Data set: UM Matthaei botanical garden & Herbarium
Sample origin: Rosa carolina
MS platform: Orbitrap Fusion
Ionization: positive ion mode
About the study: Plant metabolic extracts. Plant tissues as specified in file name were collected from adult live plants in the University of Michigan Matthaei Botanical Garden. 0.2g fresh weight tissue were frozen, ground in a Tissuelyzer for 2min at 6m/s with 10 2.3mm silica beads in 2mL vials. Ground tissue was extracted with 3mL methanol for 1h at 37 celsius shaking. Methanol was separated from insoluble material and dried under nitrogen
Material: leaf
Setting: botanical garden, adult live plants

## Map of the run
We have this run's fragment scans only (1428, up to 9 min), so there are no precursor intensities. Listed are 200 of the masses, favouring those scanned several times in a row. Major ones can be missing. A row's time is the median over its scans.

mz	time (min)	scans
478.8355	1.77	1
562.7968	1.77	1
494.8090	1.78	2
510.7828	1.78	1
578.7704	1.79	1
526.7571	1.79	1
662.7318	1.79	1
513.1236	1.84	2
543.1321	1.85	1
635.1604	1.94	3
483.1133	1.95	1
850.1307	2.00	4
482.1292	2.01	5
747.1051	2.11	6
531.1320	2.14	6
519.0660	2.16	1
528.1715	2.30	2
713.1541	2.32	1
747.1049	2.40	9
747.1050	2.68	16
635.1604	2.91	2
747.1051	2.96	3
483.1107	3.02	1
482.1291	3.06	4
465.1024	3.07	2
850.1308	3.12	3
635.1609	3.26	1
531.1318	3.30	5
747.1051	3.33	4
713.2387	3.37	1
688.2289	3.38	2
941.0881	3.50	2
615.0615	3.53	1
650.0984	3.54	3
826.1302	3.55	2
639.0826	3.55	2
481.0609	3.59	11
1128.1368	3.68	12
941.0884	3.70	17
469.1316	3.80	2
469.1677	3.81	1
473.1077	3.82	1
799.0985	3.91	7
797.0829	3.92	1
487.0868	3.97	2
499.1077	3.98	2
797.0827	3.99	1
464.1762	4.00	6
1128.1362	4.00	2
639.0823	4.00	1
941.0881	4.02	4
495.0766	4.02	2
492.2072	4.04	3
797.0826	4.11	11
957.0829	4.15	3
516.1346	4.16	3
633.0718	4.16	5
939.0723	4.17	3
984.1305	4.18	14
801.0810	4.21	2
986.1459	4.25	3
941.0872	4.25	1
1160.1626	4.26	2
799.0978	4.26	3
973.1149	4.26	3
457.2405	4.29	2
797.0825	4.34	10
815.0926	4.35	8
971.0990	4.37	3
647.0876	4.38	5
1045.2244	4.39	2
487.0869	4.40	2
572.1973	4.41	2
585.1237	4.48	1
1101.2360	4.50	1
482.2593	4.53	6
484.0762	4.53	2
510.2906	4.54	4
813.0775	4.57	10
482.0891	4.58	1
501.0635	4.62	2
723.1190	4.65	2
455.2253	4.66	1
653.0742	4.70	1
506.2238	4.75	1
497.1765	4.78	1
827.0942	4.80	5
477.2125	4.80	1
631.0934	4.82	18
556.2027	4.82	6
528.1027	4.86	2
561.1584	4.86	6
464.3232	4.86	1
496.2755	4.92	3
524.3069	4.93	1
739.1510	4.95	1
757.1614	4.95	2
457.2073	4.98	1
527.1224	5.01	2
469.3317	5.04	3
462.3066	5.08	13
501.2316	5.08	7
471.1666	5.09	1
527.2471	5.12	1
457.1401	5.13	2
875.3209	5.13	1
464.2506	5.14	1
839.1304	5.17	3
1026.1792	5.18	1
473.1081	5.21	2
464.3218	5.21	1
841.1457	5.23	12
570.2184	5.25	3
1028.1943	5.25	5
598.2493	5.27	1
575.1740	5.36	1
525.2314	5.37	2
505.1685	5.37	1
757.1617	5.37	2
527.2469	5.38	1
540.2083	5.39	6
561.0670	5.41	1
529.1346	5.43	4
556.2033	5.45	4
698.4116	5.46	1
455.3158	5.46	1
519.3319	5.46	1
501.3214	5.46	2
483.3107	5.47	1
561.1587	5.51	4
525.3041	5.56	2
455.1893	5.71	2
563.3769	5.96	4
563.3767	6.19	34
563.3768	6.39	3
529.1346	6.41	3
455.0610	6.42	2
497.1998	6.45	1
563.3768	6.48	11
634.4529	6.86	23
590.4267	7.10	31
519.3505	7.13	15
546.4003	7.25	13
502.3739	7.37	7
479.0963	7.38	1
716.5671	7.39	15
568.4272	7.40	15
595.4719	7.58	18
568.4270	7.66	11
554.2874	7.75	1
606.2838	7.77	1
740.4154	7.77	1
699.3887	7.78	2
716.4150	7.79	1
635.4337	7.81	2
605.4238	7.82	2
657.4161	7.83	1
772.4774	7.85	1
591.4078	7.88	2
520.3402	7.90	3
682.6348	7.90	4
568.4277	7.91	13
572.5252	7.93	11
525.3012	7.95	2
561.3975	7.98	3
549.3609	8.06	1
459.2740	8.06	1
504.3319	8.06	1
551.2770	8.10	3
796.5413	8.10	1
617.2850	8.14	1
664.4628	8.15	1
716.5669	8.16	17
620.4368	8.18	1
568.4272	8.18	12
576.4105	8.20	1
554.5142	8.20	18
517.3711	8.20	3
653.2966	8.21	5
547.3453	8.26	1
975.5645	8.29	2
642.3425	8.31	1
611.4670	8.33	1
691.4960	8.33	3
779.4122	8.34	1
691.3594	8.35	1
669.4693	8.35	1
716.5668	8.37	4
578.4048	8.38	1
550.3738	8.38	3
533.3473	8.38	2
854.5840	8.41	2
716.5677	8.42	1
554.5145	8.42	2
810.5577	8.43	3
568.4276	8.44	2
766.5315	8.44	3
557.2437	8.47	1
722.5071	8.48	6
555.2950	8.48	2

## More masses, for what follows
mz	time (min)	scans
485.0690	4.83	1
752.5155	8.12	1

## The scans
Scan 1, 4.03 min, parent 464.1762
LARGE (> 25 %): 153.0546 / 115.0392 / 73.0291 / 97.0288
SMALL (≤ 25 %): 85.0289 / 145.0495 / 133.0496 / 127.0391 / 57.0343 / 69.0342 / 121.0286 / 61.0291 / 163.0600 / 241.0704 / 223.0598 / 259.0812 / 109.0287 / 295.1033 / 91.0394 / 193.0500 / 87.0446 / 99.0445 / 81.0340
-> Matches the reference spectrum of Gaultherin. Formula C19H26O12, ion [M+NH4]+, structure COC(=O)c1ccccc1OC1OC(COC2OCC(O)C(O)C2O)C(O)C(O)C1O. Regioisomers cannot be ruled out by MS2. (Organooxygen compounds).
Assigned peaks:
- m/z 57.0343 C3H5O+
- m/z 61.0291 C2H5O2+
- m/z 69.0342 C4H5O+
- m/z 73.0291 C3H5O2+
- m/z 85.0289 C4H5O2+
- m/z 87.0446 C4H7O2+
- m/z 91.0394 C3H7O3+
- m/z 97.0288 C5H5O2+
- m/z 99.0445 C5H7O2+
- m/z 109.0287 C6H5O2+
- m/z 115.0392 C5H7O3+
- m/z 121.0286 C7H5O2+
- m/z 127.0391 C6H7O3+
- m/z 133.0496 C5H9O4+
- m/z 145.0495 C6H9O4+
- m/z 153.0546 C8H9O3+
- m/z 163.0600 C6H11O5+
- m/z 193.0500 C10H9O4+
- m/z 223.0598 C11H11O5+
- m/z 241.0704 C11H13O6+
- m/z 259.0812 C11H15O7+
- m/z 295.1033 C11H19O9+

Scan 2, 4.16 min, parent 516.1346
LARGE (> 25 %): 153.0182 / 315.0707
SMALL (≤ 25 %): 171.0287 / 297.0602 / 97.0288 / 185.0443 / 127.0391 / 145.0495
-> [M+NH4]+ of C21H22O14; a weak lead is COC(=O)c1cc(O)c(O)c(OC2OC(COC(=O)c3cc(O)c(O)c(O)c3)C(O)C(O)C2O)c1 or something close to it.
Assigned peaks:
- m/z 97.0288 C5H5O2+
- m/z 153.0182 C7H5O4+
- m/z 171.0287 C7H7O5+
- m/z 297.0602 C13H13O8+
- m/z 315.0707 C13H15O9+

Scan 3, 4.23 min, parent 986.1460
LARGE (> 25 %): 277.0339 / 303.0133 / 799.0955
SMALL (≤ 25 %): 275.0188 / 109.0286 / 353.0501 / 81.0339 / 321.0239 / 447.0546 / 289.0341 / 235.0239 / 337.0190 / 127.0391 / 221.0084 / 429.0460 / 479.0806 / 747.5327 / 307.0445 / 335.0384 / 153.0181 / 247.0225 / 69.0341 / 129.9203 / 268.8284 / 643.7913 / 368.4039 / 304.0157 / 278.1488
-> [M+NH4]+ of C42H32O27; a weak lead is COC(=O)CC1C(=O)OC2C3COC(=O)c4cc(O)c(O)c(O)c4-c4c(cc(O)c(O)c4O)C(=O)OC2C(OC(=O)c2cc(O)c(O)c4c2C1C(O)C(=O)O4)C(OC(=O)c1cc(O)c(O)c(O)c1)O3 or something close to it. Likely class: Tannins.
Chance of each structure for C42H32O27 [M+NH4]+:
- COC(=O)CC1C(=O)OC2C3COC(=O)c4cc(O)c(O)c(O)c4-c4c(cc(O)c(O)c4O)C(=O)OC2C(OC(=O)c2cc(O)c(O)c4c2C1C(O)C(=O)O4)C(OC(=O)c1cc(O)c(O)c(O)c1)O3 0.32
- C=C1OC(C(=O)O)C(C(=CC(=O)O)C(=O)OC2C3COC(=O)c4cc(O)c(O)c(O)c4-c4c(cc(O)c(O)c4O)C(=O)OC2C(O)C(OC(=O)c2cc(O)c(O)c(O)c2)O3)c2c1cc(O)c(O)c2O 0.06
- O=COCC1C(=O)OC2C3COC(=O)c4cc(O)c(O)c(O)c4-c4c(cc(O)c(O)c4O)C(=O)COC2C(OC(=O)c2cc(O)c(O)c4c2C1C(O)C(=O)O4)C(OC(=O)c1cc(O)c(O)c(O)c1)O3 0.04
- not listed 0.58
Assigned peaks:
- m/z 81.0339 C5H5O+
- m/z 109.0286 C6H5O2+
- m/z 127.0391 C6H7O3+
- m/z 235.0239 C11H7O6+
- m/z 275.0188 C13H7O7+
- m/z 277.0339 C13H9O7+
- m/z 289.0341 C14H9O7+
- m/z 321.0239 C14H9O9+
- m/z 337.0190 C14H9O10+
- m/z 353.0501 C15H13O10+
- m/z 429.0460 C20H13O11+
- m/z 447.0546 C20H15O12+
- m/z 479.0806 C21H19O13+
- m/z 799.0955 C35H27O22+

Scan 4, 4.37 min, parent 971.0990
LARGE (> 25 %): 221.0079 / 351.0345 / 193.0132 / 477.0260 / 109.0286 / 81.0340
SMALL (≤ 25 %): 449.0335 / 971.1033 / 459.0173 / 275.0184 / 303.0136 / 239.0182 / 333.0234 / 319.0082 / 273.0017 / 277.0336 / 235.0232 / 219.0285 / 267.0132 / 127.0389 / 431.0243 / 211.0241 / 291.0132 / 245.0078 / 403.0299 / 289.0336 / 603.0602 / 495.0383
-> [M+H]+ of C41H30O28; a weak lead is O=C(O)CC1(O)C(=O)OC2C3COC(=O)c4cc(O)c(O)c(O)c4-c4c(cc(O)c(O)c4O)C(=O)OC2C(OC(=O)c2cc(O)c(O)c4c2C1C(O)C(=O)O4)C(OC(=O)c1cc(O)c(O)c(O)c1)O3 or something close to it. Likely class: Tannins.
Assigned peaks:
- m/z 81.0340 C5H5O+
- m/z 109.0286 C6H5O2+
- m/z 127.0389 C6H7O3+
- m/z 193.0132 C9H5O5+
- m/z 211.0241 C9H7O6+
- m/z 219.0285 C11H7O5+
- m/z 235.0232 C11H7O6+
- m/z 239.0182 C10H7O7+
- m/z 267.0132 C11H7O8+
- m/z 275.0184 C13H7O7+
- m/z 277.0336 C13H9O7+
- m/z 289.0336 C14H9O7+
- m/z 291.0132 C13H7O8+
- m/z 333.0234 C15H9O9+
- m/z 351.0345 C15H11O10+
- m/z 403.0299 C18H11O11+
- m/z 431.0243 C19H11O12+
- m/z 449.0335 C19H13O13+
- m/z 603.0602 C26H19O17+
- m/z 971.1033 C41H31O28+ (precursor)

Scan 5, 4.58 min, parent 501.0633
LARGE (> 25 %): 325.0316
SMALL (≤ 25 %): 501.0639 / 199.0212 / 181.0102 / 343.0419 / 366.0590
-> [M+Na]+ of C21H18O13; probably Quercetin-3-O-glucuronide, O=C(O)C1OC(Oc2c(-c3ccc(O)c(O)c3)oc3cc(O)cc(O)c3c2=O)C(O)C(O)C1O or a near isomer. Likely class: Flavonoids.
Assigned peaks:
- m/z 199.0212 C6H8NaO6+
- m/z 325.0316 C15H10NaO7+
- m/z 501.0639 C21H18NaO13+ (precursor)

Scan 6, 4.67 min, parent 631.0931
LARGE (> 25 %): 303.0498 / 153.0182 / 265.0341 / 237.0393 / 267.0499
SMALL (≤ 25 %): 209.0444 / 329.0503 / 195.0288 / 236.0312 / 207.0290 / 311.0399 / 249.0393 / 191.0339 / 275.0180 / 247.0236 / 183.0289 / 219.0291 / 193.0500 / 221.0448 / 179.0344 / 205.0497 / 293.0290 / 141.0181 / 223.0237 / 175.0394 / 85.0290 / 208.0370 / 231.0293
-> [M+H]+ of C28H22O17; a weak lead is O=C(OC1C(Oc2c(-c3ccc(O)c(O)c3)oc3cc(O)cc(O)c3c2=O)OC(C(=O)O)C(O)C1O)c1cc(O)c(O)c(O)c1 or something close to it. Likely class: Flavonoids.
Chance of each structure for C28H22O17 [M+H]+:
- O=C(OC1C(Oc2c(-c3ccc(O)c(O)c3)oc3cc(O)cc(O)c3c2=O)OC(C(=O)O)C(O)C1O)c1cc(O)c(O)c(O)c1 0.35
- not listed 0.65
Assigned peaks:
- m/z 153.0182 C7H5O4+
- m/z 183.0289 C8H7O5+
- m/z 191.0339 C10H7O4+
- m/z 195.0288 C9H7O5+
- m/z 207.0290 C10H7O5+
- m/z 209.0444 C10H9O5+
- m/z 219.0291 C11H7O5+
- m/z 236.0312 C11H8O6+•
- m/z 237.0393 C11H9O6+
- m/z 247.0236 C12H7O6+
- m/z 249.0393 C12H9O6+
- m/z 265.0341 C12H9O7+
- m/z 267.0499 C12H11O7+
- m/z 275.0180 C13H7O7+
- m/z 303.0498 C15H11O7+
- m/z 311.0399 C13H11O9+
- m/z 329.0503 C13H13O10+

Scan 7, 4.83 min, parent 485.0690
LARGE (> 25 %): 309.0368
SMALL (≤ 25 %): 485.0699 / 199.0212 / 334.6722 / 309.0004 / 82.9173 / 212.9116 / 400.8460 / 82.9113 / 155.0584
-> [M+Na]+ of C21H18O12; probably Scutellarein-7-glucuronide, O=C(O)C1OC(Oc2cc3oc(-c4ccc(O)cc4)cc(=O)c3c(O)c2O)C(O)C(O)C1O or a near isomer. Likely class: Flavonoids.
Chance of each structure for C21H18O12 [M+Na]+:
- Scutellarein-7-glucuronide, O=C(O)C1OC(Oc2cc3oc(-c4ccc(O)cc4)cc(=O)c3c(O)c2O)C(O)C(O)C1O 0.18
- Kaempferol 3-glucuronide, O=C(O)C1OC(Oc2c(-c3ccc(O)cc3)oc3cc(O)cc(O)c3c2=O)C(O)C(O)C1O 0.07
- Luteolin 7-glucuronide, O=C(O)C1OC(Oc2cc(O)c3c(=O)cc(-c4ccc(O)c(O)c4)oc3c2)C(O)C(O)C1O 0.06
- not listed 0.69
Assigned peaks:
- m/z 199.0212 C6H8NaO6+
- m/z 309.0368 C15H10NaO6+
- m/z 485.0699 C21H18NaO12+ (precursor)

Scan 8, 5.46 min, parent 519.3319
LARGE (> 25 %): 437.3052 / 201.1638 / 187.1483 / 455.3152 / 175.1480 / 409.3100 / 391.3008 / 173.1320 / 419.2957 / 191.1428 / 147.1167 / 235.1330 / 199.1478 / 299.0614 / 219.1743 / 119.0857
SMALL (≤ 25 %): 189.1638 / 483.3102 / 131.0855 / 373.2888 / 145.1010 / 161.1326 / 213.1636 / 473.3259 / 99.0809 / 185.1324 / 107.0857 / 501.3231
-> [M+H]+ of C30H46O7; probably CC1(C)CCC2(C(=O)O)CCC3(C)C(=CCC4C5(C)CC(O)C(O)C(C)(C(=O)O)C5CCC43C)C2C1O or a near isomer.
Assigned peaks:
- m/z 99.0809 C6H11O+
- m/z 107.0857 C8H11+
- m/z 119.0857 C9H11+
- m/z 131.0855 C10H11+
- m/z 145.1010 C11H13+
- m/z 147.1167 C11H15+
- m/z 161.1326 C12H17+
- m/z 173.1320 C13H17+
- m/z 175.1480 C13H19+
- m/z 185.1324 C14H17+
- m/z 187.1483 C14H19+
- m/z 189.1638 C14H21+
- m/z 191.1428 C13H19O+
- m/z 199.1478 C15H19+
- m/z 201.1638 C15H21+
- m/z 213.1636 C16H21+
- m/z 219.1743 C15H23O+
- m/z 235.1330 C14H19O3+
- m/z 373.2888 C28H37+
- m/z 391.3008 C28H39O+
- m/z 409.3100 C28H41O2+
- m/z 419.2957 C29H39O2+
- m/z 437.3052 C29H41O3+
- m/z 455.3152 C29H43O4+ loss of CH2O2 + H2O
- m/z 473.3259 C29H45O5+ loss of CH2O2
- m/z 483.3102 C30H43O5+ loss of 2 H2O
- m/z 501.3231 C30H45O6+ loss of H2O

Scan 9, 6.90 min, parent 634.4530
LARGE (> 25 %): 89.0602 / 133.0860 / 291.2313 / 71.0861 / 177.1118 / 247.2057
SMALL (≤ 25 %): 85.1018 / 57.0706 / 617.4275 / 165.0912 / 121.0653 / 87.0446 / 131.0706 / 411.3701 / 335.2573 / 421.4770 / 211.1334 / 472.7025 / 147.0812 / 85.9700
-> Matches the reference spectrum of Nonoxynol-9. Formula C33H60O10, ion [M+NH4]+, structure C(COCCOCCO)OCCOCCOCCOCCOCCOCCOc1ccc(CCCCCCCCC)cc1. (Benzenoids > Phenol ethers).
Assigned peaks:
- m/z 57.0706 C4H9+ (*CCCC)
- m/z 71.0861 C5H11+ (*CCCCC)
- m/z 85.1018 C6H13+ (*CCCCCC)
- m/z 87.0446 C4H7O2+
- m/z 89.0602 C4H9O2+ (*CCOCCO)
- m/z 121.0653 C8H9O+
- m/z 131.0706 C6H11O3+
- m/z 133.0860 C6H13O3+ (*CCOCCOCCO)
- m/z 147.0812 C10H11O+
- m/z 165.0912 C10H13O2+
- m/z 177.1118 C8H17O4+ (*CCOCCOCCOCCO)
- m/z 211.1334 C12H19O3+
- m/z 247.2057 C17H27O+ (*CCOc1ccc(CCCCCCCCC)cc1)
- m/z 291.2313 C19H31O2+ (*CCOCCOc1ccc(CCCCCCCCC)cc1)
- m/z 335.2573 C21H35O3+ (*CCOCCOCCOc1ccc(CCCCCCCCC)cc1)
- m/z 617.4275 C33H61O10+ loss of NH3

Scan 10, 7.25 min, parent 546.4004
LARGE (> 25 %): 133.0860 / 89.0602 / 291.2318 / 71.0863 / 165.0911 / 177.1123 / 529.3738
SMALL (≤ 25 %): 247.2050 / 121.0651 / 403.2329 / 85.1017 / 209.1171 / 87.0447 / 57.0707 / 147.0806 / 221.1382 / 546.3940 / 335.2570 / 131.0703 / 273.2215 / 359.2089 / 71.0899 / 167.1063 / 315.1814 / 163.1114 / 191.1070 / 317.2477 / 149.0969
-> [M+NH4]+ of C29H52O8; a weak lead is CCCCCCCCCc1ccc(OCCOCCOCCOCCOCCOCCOCCO)cc1 or something close to it.
Chance of each structure for C29H52O8 [M+NH4]+:
- CCCCCCCCCc1ccc(OCCOCCOCCOCCOCCOCCOCCO)cc1 0.22
- CCCCCCC(C)(C)c1ccc(OCCOCCOCCOCCOCCOCCOCCO)cc1 0.18
- not listed 0.60
Assigned peaks:
- m/z 57.0707 C4H9+
- m/z 71.0863 C5H11+
- m/z 85.1017 C6H13+
- m/z 87.0447 C4H7O2+
- m/z 121.0651 C8H9O+
- m/z 131.0703 C6H11O3+
- m/z 147.0806 C10H11O+
- m/z 165.0911 C10H13O2+
- m/z 167.1063 C10H15O2+
- m/z 209.1171 C12H17O3+
- m/z 247.2050 C17H27O+
- m/z 273.2215 C19H29O+
- m/z 291.2318 C19H31O2+
- m/z 315.1814 C16H27O6+
- m/z 403.2329 C20H35O8+
- m/z 529.3738 C29H53O8+ loss of NH3

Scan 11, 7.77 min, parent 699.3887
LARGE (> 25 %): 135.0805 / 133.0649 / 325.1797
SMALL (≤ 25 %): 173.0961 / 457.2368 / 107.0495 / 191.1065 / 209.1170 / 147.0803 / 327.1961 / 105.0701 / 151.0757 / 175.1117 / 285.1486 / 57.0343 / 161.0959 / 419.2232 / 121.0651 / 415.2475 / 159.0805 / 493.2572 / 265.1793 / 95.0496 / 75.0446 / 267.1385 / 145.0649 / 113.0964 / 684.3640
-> [M+H]+ of C43H54O8; a weak lead is CCCCOCC(O)COc1ccc(C(C)(C)c2ccc(OCC(O)COc3ccc(C(C)(C)c4ccc(OCC5CO5)cc4)cc3)cc2)cc1 or something close to it. Likely class: Benzene and substituted derivatives.
Chance of each structure for C43H54O8 [M+H]+:
- CCCCOCC(O)COc1ccc(C(C)(C)c2ccc(OCC(O)COc3ccc(C(C)(C)c4ccc(OCC5CO5)cc4)cc3)cc2)cc1 0.40
- CC(C)COCC(O)COc1ccc(C(C)(C)c2ccc(OCC(O)COc3ccc(C(C)(C)c4ccc(OCC5CO5)cc4)cc3)cc2)cc1 0.12
- not listed 0.48
Assigned peaks:
- m/z 105.0701 C8H9+
- m/z 107.0495 C7H7O+
- m/z 133.0649 C9H9O+
- m/z 135.0805 C9H11O+
- m/z 147.0803 C10H11O+
- m/z 151.0757 C9H11O2+
- m/z 173.0961 C12H13O+
- m/z 175.1117 C12H15O+
- m/z 191.1065 C12H15O2+
- m/z 209.1170 C12H17O3+
- m/z 285.1486 C18H21O3+
- m/z 325.1797 C21H25O3+
- m/z 327.1961 C21H27O3+
- m/z 457.2368 C30H33O4+

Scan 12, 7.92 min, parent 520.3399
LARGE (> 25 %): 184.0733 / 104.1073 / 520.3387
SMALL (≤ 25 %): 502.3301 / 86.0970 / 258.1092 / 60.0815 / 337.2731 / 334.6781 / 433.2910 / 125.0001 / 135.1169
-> LPC 18:2, C26H50NO7P, [M+H]+; lysophosphatidylcholine by its class-specific fragments. Double-bond position and branching are not determined.
Assigned peaks:
- m/z 86.0970 C5H12N+
- m/z 104.1073 C5H14NO+
- m/z 184.0733 C5H15NO4P+
- m/z 502.3301 C26H49NO6P+ loss of H2O
- m/z 520.3387 C26H51NO7P+ (precursor)

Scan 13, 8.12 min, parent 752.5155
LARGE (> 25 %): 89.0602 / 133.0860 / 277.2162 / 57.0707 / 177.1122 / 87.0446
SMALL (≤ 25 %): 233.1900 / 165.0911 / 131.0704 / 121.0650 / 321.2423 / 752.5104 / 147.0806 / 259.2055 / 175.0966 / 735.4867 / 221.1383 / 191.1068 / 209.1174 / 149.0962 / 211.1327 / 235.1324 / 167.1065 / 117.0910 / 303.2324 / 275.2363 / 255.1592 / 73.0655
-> [M+NH4]+ of C38H70O13, probably CC(C)(C)CC(C)(C)c1ccc(OCCOCCOCCOCCOCCOCCOCCOCCOCCOCCOCCOCCO)cc1.
Chance of each structure for C38H70O13 [M+NH4]+:
- CC(C)(C)CC(C)(C)c1ccc(OCCOCCOCCOCCOCCOCCOCCOCCOCCOCCOCCOCCO)cc1 0.74
- CCCCCCCCc1ccc(OCCOCCOCCOCCOCCOCCOCCOCCOCCOCCOCCOCCO)cc1 0.04
- not listed 0.22
Assigned peaks:
- m/z 57.0707 C4H9+ (*C(C)(C)C)
- m/z 87.0446 C4H7O2+
- m/z 89.0602 C4H9O2+ (*CCOCCO)
- m/z 121.0650 C8H9O+
- m/z 131.0704 C6H11O3+
- m/z 133.0860 C6H13O3+ (*CCOCCOCCO)
- m/z 147.0806 C10H11O+
- m/z 165.0911 C10H13O2+
- m/z 175.0966 C8H15O4+
- m/z 177.1122 C8H17O4+ (*CCOCCOCCOCCO)
- m/z 191.1068 C12H15O2+
- m/z 221.1383 C10H21O5+ (*CCOCCOCCOCCOCCO)
- m/z 233.1900 C16H25O+ (*CCOc1ccc(C(C)(C)CC(C)(C)C)cc1)
- m/z 259.2055 C18H27O+
- m/z 277.2162 C18H29O2+ (*CCOCCOc1ccc(C(C)(C)CC(C)(C)C)cc1)
- m/z 321.2423 C20H33O3+ (*CCOCCOCCOc1ccc(C(C)(C)CC(C)(C)C)cc1)
- m/z 735.4867 C38H71O13+ loss of NH3
- m/z 752.5104 C38H74NO13+ (precursor)

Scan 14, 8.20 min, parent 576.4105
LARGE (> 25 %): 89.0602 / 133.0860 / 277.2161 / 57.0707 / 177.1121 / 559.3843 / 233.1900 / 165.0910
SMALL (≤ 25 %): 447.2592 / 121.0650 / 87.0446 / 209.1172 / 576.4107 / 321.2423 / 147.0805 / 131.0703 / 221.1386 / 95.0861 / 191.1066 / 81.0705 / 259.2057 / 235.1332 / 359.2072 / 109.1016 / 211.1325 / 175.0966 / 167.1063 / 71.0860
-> [M+NH4]+ of C30H54O9; best candidate, uncertain: Anapoe-X-114, CC(C)(C)CC(C)(C)c1ccc(OCCOCCOCCOCCOCCOCCOCCOCCO)cc1.
Chance of each structure for C30H54O9 [M+NH4]+:
- Anapoe-X-114, CC(C)(C)CC(C)(C)c1ccc(OCCOCCOCCOCCOCCOCCOCCOCCO)cc1 0.54
- CCCCCCCCc1ccc(OCCOCCOCCOCCOCCOCCOCCOCCO)cc1 0.11
- not listed 0.35
Assigned peaks:
- m/z 57.0707 C4H9+
- m/z 81.0705 C6H9+
- m/z 87.0446 C4H7O2+
- m/z 89.0602 C4H9O2+
- m/z 95.0861 C7H11+
- m/z 121.0650 C8H9O+
- m/z 131.0703 C6H11O3+
- m/z 133.0860 C6H13O3+
- m/z 147.0805 C10H11O+
- m/z 165.0910 C10H13O2+
- m/z 177.1121 C8H17O4+
- m/z 191.1066 C12H15O2+
- m/z 209.1172 C12H17O3+
- m/z 221.1386 C10H21O5+
- m/z 233.1900 C16H25O+
- m/z 235.1332 C14H19O3+
- m/z 259.2057 C18H27O+
- m/z 277.2161 C18H29O2+
- m/z 447.2592 C22H39O9+
- m/z 559.3843 C30H55O9+ loss of NH3
- m/z 576.4107 C30H58NO9+ (precursor)

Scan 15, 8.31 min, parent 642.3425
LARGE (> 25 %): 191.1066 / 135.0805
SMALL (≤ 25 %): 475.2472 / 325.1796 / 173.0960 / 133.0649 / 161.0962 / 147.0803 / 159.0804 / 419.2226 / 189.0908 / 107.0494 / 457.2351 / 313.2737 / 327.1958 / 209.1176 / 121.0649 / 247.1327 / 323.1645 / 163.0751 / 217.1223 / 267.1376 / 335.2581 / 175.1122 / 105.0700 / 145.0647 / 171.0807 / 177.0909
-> [M+NH4]+ of C39H44O7, probably CC(C)(c1ccc(OCC(O)COc2ccc(C(C)(C)c3ccc(OCC4CO4)cc3)cc2)cc1)c1ccc(OCC2CO2)cc1. Likely class: Benzene and substituted derivatives.
Chance of each structure for C39H44O7 [M+NH4]+:
- CC(C)(c1ccc(OCC(O)COc2ccc(C(C)(C)c3ccc(OCC4CO4)cc3)cc2)cc1)c1ccc(OCC2CO2)cc1 0.70
- not listed 0.30
Assigned peaks:
- m/z 133.0649 C9H9O+
- m/z 135.0805 C9H11O+
- m/z 147.0803 C10H11O+
- m/z 159.0804 C11H11O+
- m/z 161.0962 C11H13O+
- m/z 173.0960 C12H13O+
- m/z 191.1066 C12H15O2+ (*C(C)(C)c1ccc(OCC2CO2)cc1)
- m/z 325.1796 C21H25O3+
- m/z 475.2472 C30H35O5+

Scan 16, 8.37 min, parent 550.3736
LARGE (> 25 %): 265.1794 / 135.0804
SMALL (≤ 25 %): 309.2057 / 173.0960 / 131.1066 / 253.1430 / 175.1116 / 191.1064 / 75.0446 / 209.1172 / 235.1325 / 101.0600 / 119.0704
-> [M+NH4]+ of C31H48O7; best candidate, uncertain: CCCCOCCOCC(O)COc1ccc(C(C)(C)c2ccc(OCC(O)COCCCC)cc2)cc1. Likely class: Benzene and substituted derivatives.
Chance of each structure for C31H48O7 [M+NH4]+:
- CCCCOCCOCC(O)COc1ccc(C(C)(C)c2ccc(OCC(O)COCCCC)cc2)cc1 0.65
- CC(C)COCCOCC(O)COc1ccc(C(C)(C)c2ccc(OCC(O)COCC(C)C)cc2)cc1 (in silico) 0.03
- not listed 0.32
Assigned peaks:
- m/z 131.1066 C7H15O2+
- m/z 135.0804 C9H11O+
- m/z 173.0960 C12H13O+
- m/z 253.1430 C14H21O4+
- m/z 265.1794 C16H25O3+
- m/z 309.2057 C18H29O4+

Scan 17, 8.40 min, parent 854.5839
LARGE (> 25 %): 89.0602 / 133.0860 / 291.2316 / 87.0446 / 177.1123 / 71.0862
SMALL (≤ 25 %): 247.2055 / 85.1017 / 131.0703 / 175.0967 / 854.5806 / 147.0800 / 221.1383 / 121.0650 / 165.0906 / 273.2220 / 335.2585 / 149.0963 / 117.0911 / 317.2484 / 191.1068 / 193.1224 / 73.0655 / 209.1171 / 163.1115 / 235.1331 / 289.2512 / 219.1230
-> [M+NH4]+ of C43H80O15; a weak lead is CCCCCCCCCc1ccc(OCCOCCOCCOCCOCCOCCOCCOCCOCCOCCOCCOCCOCCOCCO)cc1 or something close to it. Likely class: Phenol ethers.
Chance of each structure for C43H80O15 [M+NH4]+:
- CCCCCCCCCc1ccc(OCCOCCOCCOCCOCCOCCOCCOCCOCCOCCOCCOCCOCCOCCO)cc1 0.33
- CCC(C)CCC(CC)c1ccc(OCCOCCOCCOCCOCCOCCOCCOCCOCCOCCOCCOCCOCCOCCO)cc1 0.06
- CCCCCCC(C)(C)c1ccc(OCCOCCOCCOCCOCCOCCOCCOCCOCCOCCOCCOCCOCCOCCO)cc1 0.04
- not listed 0.57
Assigned peaks:
- m/z 71.0862 C5H11+
- m/z 85.1017 C6H13+
- m/z 87.0446 C4H7O2+
- m/z 89.0602 C4H9O2+
- m/z 121.0650 C8H9O+
- m/z 131.0703 C6H11O3+
- m/z 133.0860 C6H13O3+
- m/z 147.0800 C10H11O+
- m/z 165.0906 C10H13O2+
- m/z 175.0967 C8H15O4+
- m/z 177.1123 C8H17O4+
- m/z 221.1383 C10H21O5+
- m/z 247.2055 C17H27O+
- m/z 273.2220 C19H29O+
- m/z 291.2316 C19H31O2+
- m/z 854.5806 C43H84NO15+ (precursor)

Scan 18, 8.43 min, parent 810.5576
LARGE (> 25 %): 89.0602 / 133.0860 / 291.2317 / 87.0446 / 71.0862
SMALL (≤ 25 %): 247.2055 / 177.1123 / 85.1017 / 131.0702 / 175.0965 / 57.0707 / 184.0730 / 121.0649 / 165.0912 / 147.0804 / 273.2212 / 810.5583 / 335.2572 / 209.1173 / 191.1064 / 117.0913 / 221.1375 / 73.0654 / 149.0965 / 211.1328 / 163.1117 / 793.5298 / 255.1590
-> [M+NH4]+ of C41H76O14; a weak lead is CCCCCCCCCc1ccc(OCCOCCOCCOCCOCCOCCOCCOCCOCCOCCOCCOCCOCCO)cc1 or something close to it.
Chance of each structure for C41H76O14 [M+NH4]+:
- CCCCCCCCCc1ccc(OCCOCCOCCOCCOCCOCCOCCOCCOCCOCCOCCOCCOCCO)cc1 0.23
- CCCCCCC(C)(C)c1ccc(OCCOCCOCCOCCOCCOCCOCCOCCOCCOCCOCCOCCOCCO)cc1 0.05
- CCC(C)CCC(CC)c1ccc(OCCOCCOCCOCCOCCOCCOCCOCCOCCOCCOCCOCCOCCO)cc1 0.05
- CCCCCC(C)(CC)c1ccc(OCCOCCOCCOCCOCCOCCOCCOCCOCCOCCOCCOCCOCCO)cc1 0.03
- not listed 0.64
Assigned peaks:
- m/z 57.0707 C4H9+
- m/z 71.0862 C5H11+
- m/z 85.1017 C6H13+
- m/z 87.0446 C4H7O2+
- m/z 89.0602 C4H9O2+
- m/z 121.0649 C8H9O+
- m/z 131.0702 C6H11O3+
- m/z 133.0860 C6H13O3+
- m/z 147.0804 C10H11O+
- m/z 165.0912 C10H13O2+
- m/z 175.0965 C8H15O4+
- m/z 177.1123 C8H17O4+
- m/z 247.2055 C17H27O+
- m/z 273.2212 C19H29O+
- m/z 291.2317 C19H31O2+
- m/z 335.2572 C21H35O3+
- m/z 810.5583 C41H80NO14+ (precursor)

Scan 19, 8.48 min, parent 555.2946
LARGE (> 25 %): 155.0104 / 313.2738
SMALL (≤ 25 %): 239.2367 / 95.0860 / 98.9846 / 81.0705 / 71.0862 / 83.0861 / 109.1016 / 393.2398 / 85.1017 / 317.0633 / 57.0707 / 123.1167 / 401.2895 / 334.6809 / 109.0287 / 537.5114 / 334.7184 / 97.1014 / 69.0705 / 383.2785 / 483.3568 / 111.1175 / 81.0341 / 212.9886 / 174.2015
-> Lipid LPI 16:0 (C25H49O12P, [M+H-H2O]+); chains and positions are not fixed.
Assigned peaks:
- m/z 57.0707 C4H9+
- m/z 71.0862 C5H11+
- m/z 81.0705 C6H9+
- m/z 83.0861 C6H11+
- m/z 85.1017 C6H13+
- m/z 95.0860 C7H11+
- m/z 98.9846 H4O4P+
- m/z 109.0287 C6H5O2+
- m/z 109.1016 C8H13+
- m/z 123.1167 C9H15+
- m/z 155.0104 C3H8O5P+
- m/z 239.2367 C16H31O+
- m/z 313.2738 C19H37O3+
- m/z 317.0633 C9H18O10P+
- m/z 393.2398 C19H38O6P+
- m/z 401.2895 C22H41O6+

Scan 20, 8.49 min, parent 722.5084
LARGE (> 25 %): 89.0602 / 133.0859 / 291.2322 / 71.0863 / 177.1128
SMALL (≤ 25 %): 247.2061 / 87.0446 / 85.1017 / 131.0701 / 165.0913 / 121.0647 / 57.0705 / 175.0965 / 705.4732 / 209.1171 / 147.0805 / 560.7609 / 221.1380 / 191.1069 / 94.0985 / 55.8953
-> [M+NH4]+ of C37H68O12; a weak lead is CCCCCCCCCc1ccc(OCCOCCOCCOCCOCCOCCOCCOCCOCCOCCOCCO)cc1 or something close to it.
Chance of each structure for C37H68O12 [M+NH4]+:
- CCCCCCCCCc1ccc(OCCOCCOCCOCCOCCOCCOCCOCCOCCOCCOCCO)cc1 0.37
- CCCCCCC(C)(C)c1ccc(OCCOCCOCCOCCOCCOCCOCCOCCOCCOCCOCCO)cc1 0.11
- CCC(C)CCC(CC)c1ccc(OCCOCCOCCOCCOCCOCCOCCOCCOCCOCCOCCO)cc1 0.06
- not listed 0.46
Assigned peaks:
- m/z 57.0705 C4H9+
- m/z 71.0863 C5H11+
- m/z 85.1017 C6H13+
- m/z 87.0446 C4H7O2+
- m/z 89.0602 C4H9O2+
- m/z 121.0647 C8H9O+
- m/z 131.0701 C6H11O3+
- m/z 133.0859 C6H13O3+
- m/z 147.0805 C10H11O+
- m/z 165.0913 C10H13O2+
- m/z 175.0965 C8H15O4+
- m/z 177.1128 C8H17O4+
- m/z 191.1069 C12H15O2+
- m/z 209.1171 C12H17O3+
- m/z 221.1380 C10H21O5+
- m/z 247.2061 C17H27O+
- m/z 291.2322 C19H31O2+

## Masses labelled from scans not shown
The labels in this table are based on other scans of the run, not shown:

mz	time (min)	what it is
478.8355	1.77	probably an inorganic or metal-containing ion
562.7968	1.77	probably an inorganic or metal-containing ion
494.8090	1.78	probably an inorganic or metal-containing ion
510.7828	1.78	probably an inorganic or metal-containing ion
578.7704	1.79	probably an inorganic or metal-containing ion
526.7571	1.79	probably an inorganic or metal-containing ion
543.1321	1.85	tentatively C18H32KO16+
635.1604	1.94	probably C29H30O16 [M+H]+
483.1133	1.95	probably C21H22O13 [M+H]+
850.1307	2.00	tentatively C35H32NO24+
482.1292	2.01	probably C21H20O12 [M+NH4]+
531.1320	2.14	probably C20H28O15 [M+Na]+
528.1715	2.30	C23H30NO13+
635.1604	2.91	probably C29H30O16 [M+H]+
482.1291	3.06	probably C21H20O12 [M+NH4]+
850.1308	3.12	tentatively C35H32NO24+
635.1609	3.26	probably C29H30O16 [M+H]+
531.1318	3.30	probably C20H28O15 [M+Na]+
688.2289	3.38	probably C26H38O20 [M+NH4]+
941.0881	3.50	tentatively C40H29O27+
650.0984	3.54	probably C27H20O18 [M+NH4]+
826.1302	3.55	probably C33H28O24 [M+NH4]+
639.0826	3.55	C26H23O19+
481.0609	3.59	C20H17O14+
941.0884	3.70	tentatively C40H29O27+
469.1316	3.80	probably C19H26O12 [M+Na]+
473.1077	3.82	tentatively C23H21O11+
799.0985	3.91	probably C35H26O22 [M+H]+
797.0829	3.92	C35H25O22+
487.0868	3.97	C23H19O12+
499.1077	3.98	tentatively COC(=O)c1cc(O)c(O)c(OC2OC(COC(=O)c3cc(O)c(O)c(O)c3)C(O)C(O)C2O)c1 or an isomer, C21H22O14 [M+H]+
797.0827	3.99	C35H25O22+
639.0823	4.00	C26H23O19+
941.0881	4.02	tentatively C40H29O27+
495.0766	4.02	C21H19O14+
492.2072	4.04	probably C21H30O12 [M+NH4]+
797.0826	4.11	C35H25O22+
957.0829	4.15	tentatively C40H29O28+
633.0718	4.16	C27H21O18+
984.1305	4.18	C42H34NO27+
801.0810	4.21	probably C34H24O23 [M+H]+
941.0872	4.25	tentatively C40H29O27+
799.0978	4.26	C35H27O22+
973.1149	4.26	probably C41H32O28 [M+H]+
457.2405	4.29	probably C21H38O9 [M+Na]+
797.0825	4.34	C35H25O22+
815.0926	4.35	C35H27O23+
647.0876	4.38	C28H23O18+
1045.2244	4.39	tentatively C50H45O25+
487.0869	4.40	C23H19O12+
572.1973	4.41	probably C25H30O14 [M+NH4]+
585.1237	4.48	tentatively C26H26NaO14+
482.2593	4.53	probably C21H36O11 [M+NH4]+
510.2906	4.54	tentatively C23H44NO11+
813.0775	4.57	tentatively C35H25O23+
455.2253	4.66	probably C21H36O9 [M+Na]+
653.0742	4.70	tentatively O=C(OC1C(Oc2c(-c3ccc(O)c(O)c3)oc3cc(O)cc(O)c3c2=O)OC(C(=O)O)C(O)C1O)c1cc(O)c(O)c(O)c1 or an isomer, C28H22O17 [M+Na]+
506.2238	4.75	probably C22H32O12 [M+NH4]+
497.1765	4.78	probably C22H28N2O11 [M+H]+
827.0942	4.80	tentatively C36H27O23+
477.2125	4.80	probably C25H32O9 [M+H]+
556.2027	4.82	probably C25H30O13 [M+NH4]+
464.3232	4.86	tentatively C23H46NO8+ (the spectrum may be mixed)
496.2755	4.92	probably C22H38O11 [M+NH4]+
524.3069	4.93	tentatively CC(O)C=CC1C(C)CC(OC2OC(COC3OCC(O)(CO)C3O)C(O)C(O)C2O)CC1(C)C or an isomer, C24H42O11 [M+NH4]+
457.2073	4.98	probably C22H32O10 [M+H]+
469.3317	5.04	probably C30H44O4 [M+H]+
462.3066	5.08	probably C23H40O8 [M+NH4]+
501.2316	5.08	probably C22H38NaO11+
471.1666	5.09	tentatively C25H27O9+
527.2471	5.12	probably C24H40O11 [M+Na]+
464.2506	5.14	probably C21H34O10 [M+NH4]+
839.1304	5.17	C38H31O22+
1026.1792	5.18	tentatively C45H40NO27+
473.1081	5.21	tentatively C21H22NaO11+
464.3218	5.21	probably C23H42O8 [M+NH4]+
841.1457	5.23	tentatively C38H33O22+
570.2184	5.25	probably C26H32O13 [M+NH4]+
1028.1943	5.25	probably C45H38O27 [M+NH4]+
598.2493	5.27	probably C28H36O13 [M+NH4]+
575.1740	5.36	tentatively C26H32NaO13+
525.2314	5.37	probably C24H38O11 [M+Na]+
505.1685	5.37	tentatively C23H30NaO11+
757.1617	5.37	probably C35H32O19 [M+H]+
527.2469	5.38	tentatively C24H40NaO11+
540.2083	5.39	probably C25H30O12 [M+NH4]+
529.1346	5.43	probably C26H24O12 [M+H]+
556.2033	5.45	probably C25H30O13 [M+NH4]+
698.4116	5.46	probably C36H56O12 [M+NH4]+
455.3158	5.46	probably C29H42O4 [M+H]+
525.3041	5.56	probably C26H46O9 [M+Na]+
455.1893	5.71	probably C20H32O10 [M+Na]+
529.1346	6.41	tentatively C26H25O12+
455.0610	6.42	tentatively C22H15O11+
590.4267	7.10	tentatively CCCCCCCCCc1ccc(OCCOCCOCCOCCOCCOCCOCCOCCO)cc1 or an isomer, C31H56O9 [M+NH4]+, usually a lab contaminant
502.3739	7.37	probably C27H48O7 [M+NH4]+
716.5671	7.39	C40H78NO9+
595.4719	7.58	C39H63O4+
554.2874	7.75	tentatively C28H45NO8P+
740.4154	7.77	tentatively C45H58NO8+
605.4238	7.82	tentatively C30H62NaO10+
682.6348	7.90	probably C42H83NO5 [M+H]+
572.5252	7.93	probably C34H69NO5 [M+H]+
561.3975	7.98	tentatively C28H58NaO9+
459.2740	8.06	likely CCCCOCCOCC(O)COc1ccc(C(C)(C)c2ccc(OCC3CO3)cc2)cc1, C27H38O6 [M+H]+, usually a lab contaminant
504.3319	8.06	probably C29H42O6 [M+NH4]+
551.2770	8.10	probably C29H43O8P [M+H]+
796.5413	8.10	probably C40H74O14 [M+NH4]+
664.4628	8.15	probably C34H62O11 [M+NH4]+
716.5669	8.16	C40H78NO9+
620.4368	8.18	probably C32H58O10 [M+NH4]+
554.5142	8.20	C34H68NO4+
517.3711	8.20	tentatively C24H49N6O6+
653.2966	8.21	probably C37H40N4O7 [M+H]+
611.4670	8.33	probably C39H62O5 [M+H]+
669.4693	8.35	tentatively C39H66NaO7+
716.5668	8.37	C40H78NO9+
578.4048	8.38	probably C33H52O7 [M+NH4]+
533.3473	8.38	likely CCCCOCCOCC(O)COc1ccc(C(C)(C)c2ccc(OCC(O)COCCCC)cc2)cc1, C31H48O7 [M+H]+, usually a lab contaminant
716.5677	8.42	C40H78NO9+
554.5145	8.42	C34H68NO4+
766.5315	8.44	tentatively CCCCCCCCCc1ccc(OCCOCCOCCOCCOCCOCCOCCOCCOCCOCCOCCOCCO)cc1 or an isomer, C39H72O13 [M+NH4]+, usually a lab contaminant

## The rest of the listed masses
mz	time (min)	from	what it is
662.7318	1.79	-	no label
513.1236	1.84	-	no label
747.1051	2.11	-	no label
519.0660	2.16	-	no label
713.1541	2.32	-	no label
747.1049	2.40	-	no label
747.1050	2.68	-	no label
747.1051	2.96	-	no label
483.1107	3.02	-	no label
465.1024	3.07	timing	probably [M+H]+ of the molecule that gives 482.1291 (C21H20O12)
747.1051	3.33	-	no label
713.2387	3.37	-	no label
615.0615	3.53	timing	probably [M+H-H2O]+ of the molecule that gives 650.0984 (C27H20O18)
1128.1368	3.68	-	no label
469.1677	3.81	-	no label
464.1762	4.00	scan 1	putatively Gaultherin or an isomer, C19H26O12 [M+NH4]+
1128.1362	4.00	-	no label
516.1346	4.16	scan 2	tentatively COC(=O)c1cc(O)c(O)c(OC2OC(COC(=O)c3cc(O)c(O)c(O)c3)C(O)C(O)C2O)c1 or an isomer, C21H22O14 [M+NH4]+
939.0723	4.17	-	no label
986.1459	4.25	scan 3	tentatively COC(=O)CC1C(=O)OC2C3COC(=O)c4cc(O)c(O)c(O)c4-c4c(cc(O)c(O)c4O)C(=O)OC2C(OC(=O)c2cc(O)c(O)c4c2C1C(O)C(=O)O4)C(OC(=O)c1cc(O)c(O)c(O)c1)O3 or an isomer, C42H32O27 [M+NH4]+
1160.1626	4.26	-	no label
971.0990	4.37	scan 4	tentatively O=C(O)CC1(O)C(=O)OC2C3COC(=O)c4cc(O)c(O)c(O)c4-c4c(cc(O)c(O)c4O)C(=O)OC2C(OC(=O)c2cc(O)c(O)c4c2C1C(O)C(=O)O4)C(OC(=O)c1cc(O)c(O)c(O)c1)O3 or an isomer, C41H30O28 [M+H]+
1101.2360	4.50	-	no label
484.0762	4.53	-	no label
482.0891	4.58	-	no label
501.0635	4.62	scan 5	likely Quercetin-3-O-glucuronide or an isomer, C21H18O13 [M+Na]+
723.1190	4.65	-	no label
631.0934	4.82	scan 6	tentatively O=C(OC1C(Oc2c(-c3ccc(O)c(O)c3)oc3cc(O)cc(O)c3c2=O)OC(C(=O)O)C(O)C1O)c1cc(O)c(O)c(O)c1 or an isomer, C28H22O17 [M+H]+
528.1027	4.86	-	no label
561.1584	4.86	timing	probably [M+Na]+ of the molecule that gives 556.2027 (C25H30O13)
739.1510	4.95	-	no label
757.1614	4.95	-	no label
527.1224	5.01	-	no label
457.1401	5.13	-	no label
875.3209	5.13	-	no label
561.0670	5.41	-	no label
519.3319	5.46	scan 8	likely CC1(C)CCC2(C(=O)O)CCC3(C)C(=CCC4C5(C)CC(O)C(O)C(C)(C(=O)O)C5CCC43C)C2C1O or an isomer, C30H46O7 [M+H]+
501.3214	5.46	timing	probably [M+H-H2O]+ of the molecule that gives 519.3319 (C30H46O7)
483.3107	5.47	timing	probably [M+H-2H2O]+ of the molecule that gives 519.3319 (C30H46O7)
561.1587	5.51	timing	probably [M+Na]+ of the molecule that gives 556.2033 (C25H30O13)
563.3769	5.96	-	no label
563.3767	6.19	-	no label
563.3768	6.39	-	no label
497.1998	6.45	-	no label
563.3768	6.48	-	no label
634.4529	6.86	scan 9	putatively Nonoxynol-9, C33H60O10 [M+NH4]+, usually a lab contaminant
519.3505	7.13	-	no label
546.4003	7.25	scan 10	tentatively CCCCCCCCCc1ccc(OCCOCCOCCOCCOCCOCCOCCO)cc1 or an isomer, C29H52O8 [M+NH4]+, usually a lab contaminant
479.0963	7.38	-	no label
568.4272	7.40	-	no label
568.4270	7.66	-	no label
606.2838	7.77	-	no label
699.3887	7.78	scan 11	tentatively CCCCOCC(O)COc1ccc(C(C)(C)c2ccc(OCC(O)COc3ccc(C(C)(C)c4ccc(OCC5CO5)cc4)cc3)cc2)cc1 or an isomer, C43H54O8 [M+H]+
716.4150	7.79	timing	probably [M+NH4]+ of the molecule that gives 699.3887 (C43H54O8)
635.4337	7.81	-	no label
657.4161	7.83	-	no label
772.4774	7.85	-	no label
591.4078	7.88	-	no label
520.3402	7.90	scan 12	LPC 18:2, C26H50NO7P [M+H]+
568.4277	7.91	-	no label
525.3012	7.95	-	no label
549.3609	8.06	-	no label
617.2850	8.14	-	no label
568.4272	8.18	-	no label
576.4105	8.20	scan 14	tentatively Anapoe-X-114, C30H54O9 [M+NH4]+, usually a lab contaminant
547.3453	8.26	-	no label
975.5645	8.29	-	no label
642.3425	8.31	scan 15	likely CC(C)(c1ccc(OCC(O)COc2ccc(C(C)(C)c3ccc(OCC4CO4)cc3)cc2)cc1)c1ccc(OCC2CO2)cc1, C39H44O7 [M+NH4]+, usually a lab contaminant
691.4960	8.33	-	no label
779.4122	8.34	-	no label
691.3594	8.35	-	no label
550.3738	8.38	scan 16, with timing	probably [M+NH4]+ of the molecule that gives 533.3473 (C31H48O7), usually a lab contaminant
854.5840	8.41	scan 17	tentatively CCCCCCCCCc1ccc(OCCOCCOCCOCCOCCOCCOCCOCCOCCOCCOCCOCCOCCOCCO)cc1 or an isomer, C43H80O15 [M+NH4]+, usually a lab contaminant
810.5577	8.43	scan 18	tentatively CCCCCCCCCc1ccc(OCCOCCOCCOCCOCCOCCOCCOCCOCCOCCOCCOCCOCCO)cc1 or an isomer, C41H76O14 [M+NH4]+, usually a lab contaminant
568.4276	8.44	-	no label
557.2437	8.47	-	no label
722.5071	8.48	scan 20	tentatively CCCCCCCCCc1ccc(OCCOCCOCCOCCOCCOCCOCCOCCOCCOCCOCCO)cc1 or an isomer, C37H68O12 [M+NH4]+, usually a lab contaminant
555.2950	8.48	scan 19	LPI 16:0, C25H49O12P [M+H-H2O]+
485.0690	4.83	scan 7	likely Scutellarein-7-glucuronide or an isomer, C21H18O12 [M+Na]+
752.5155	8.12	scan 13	likely CC(C)(C)CC(C)(C)c1ccc(OCCOCCOCCOCCOCCOCCOCCOCCOCCOCCOCCOCCO)cc1, C38H70O13 [M+NH4]+, usually a lab contaminant

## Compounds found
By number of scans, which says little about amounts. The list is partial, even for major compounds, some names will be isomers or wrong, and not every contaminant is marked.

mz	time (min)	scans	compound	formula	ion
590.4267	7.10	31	tentatively CCCCCCCCCc1ccc(OCCOCCOCCOCCOCCOCCOCCOCCO)cc1 or an isomer, usually a lab contaminant	C31H56O9	[M+NH4]+
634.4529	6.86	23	putatively Nonoxynol-9, usually a lab contaminant	C33H60O10	[M+NH4]+
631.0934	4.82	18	tentatively O=C(OC1C(Oc2c(-c3ccc(O)c(O)c3)oc3cc(O)cc(O)c3c2=O)OC(C(=O)O)C(O)C1O)c1cc(O)c(O)c(O)c1 or an isomer	C28H22O17	[M+H]+
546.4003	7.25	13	tentatively CCCCCCCCCc1ccc(OCCOCCOCCOCCOCCOCCOCCO)cc1 or an isomer, usually a lab contaminant	C29H52O8	[M+NH4]+
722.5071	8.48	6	tentatively CCCCCCCCCc1ccc(OCCOCCOCCOCCOCCOCCOCCOCCOCCOCCOCCO)cc1 or an isomer, usually a lab contaminant	C37H68O12	[M+NH4]+
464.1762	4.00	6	putatively Gaultherin or an isomer	C19H26O12	[M+NH4]+
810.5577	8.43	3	tentatively CCCCCCCCCc1ccc(OCCOCCOCCOCCOCCOCCOCCOCCOCCOCCOCCOCCOCCO)cc1 or an isomer, usually a lab contaminant	C41H76O14	[M+NH4]+
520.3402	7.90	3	LPC 18:2	C26H50NO7P	[M+H]+
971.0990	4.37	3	tentatively O=C(O)CC1(O)C(=O)OC2C3COC(=O)c4cc(O)c(O)c(O)c4-c4c(cc(O)c(O)c4O)C(=O)OC2C(OC(=O)c2cc(O)c(O)c4c2C1C(O)C(=O)O4)C(OC(=O)c1cc(O)c(O)c(O)c1)O3 or an isomer	C41H30O28	[M+H]+
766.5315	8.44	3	tentatively CCCCCCCCCc1ccc(OCCOCCOCCOCCOCCOCCOCCOCCOCCOCCOCCOCCO)cc1 or an isomer, usually a lab contaminant	C39H72O13	[M+NH4]+
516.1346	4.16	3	tentatively COC(=O)c1cc(O)c(O)c(OC2OC(COC(=O)c3cc(O)c(O)c(O)c3)C(O)C(O)C2O)c1 or an isomer	C21H22O14	[M+NH4]+
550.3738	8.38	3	likely CCCCOCCOCC(O)COc1ccc(C(C)(C)c2ccc(OCC(O)COCCCC)cc2)cc1, usually a lab contaminant	C31H48O7	probably [M+NH4]+
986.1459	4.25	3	tentatively COC(=O)CC1C(=O)OC2C3COC(=O)c4cc(O)c(O)c(O)c4-c4c(cc(O)c(O)c4O)C(=O)OC2C(OC(=O)c2cc(O)c(O)c4c2C1C(O)C(=O)O4)C(OC(=O)c1cc(O)c(O)c(O)c1)O3 or an isomer	C42H32O27	[M+NH4]+
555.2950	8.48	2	LPI 16:0	C25H49O12P	[M+H-H2O]+
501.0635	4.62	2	likely Quercetin-3-O-glucuronide or an isomer	C21H18O13	[M+Na]+
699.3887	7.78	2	tentatively CCCCOCC(O)COc1ccc(C(C)(C)c2ccc(OCC(O)COc3ccc(C(C)(C)c4ccc(OCC5CO5)cc4)cc3)cc2)cc1 or an isomer	C43H54O8	[M+H]+
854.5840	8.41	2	tentatively CCCCCCCCCc1ccc(OCCOCCOCCOCCOCCOCCOCCOCCOCCOCCOCCOCCOCCOCCO)cc1 or an isomer, usually a lab contaminant	C43H80O15	[M+NH4]+
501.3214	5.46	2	likely CC1(C)CCC2(C(=O)O)CCC3(C)C(=CCC4C5(C)CC(O)C(O)C(C)(C(=O)O)C5CCC43C)C2C1O or an isomer	C30H46O7	probably [M+H-H2O]+
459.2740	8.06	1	likely CCCCOCCOCC(O)COc1ccc(C(C)(C)c2ccc(OCC3CO3)cc2)cc1, usually a lab contaminant	C27H38O6	[M+H]+
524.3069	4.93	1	tentatively CC(O)C=CC1C(C)CC(OC2OC(COC3OCC(O)(CO)C3O)C(O)C(O)C2O)CC1(C)C or an isomer	C24H42O11	[M+NH4]+
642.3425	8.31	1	likely CC(C)(c1ccc(OCC(O)COc2ccc(C(C)(C)c3ccc(OCC4CO4)cc3)cc2)cc1)c1ccc(OCC2CO2)cc1, usually a lab contaminant	C39H44O7	[M+NH4]+
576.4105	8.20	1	tentatively Anapoe-X-114, usually a lab contaminant	C30H54O9	[M+NH4]+
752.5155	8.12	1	likely CC(C)(C)CC(C)(C)c1ccc(OCCOCCOCCOCCOCCOCCOCCOCCOCCOCCOCCOCCO)cc1, usually a lab contaminant	C38H70O13	[M+NH4]+
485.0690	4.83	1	likely Scutellarein-7-glucuronide or an isomer	C21H18O12	[M+Na]+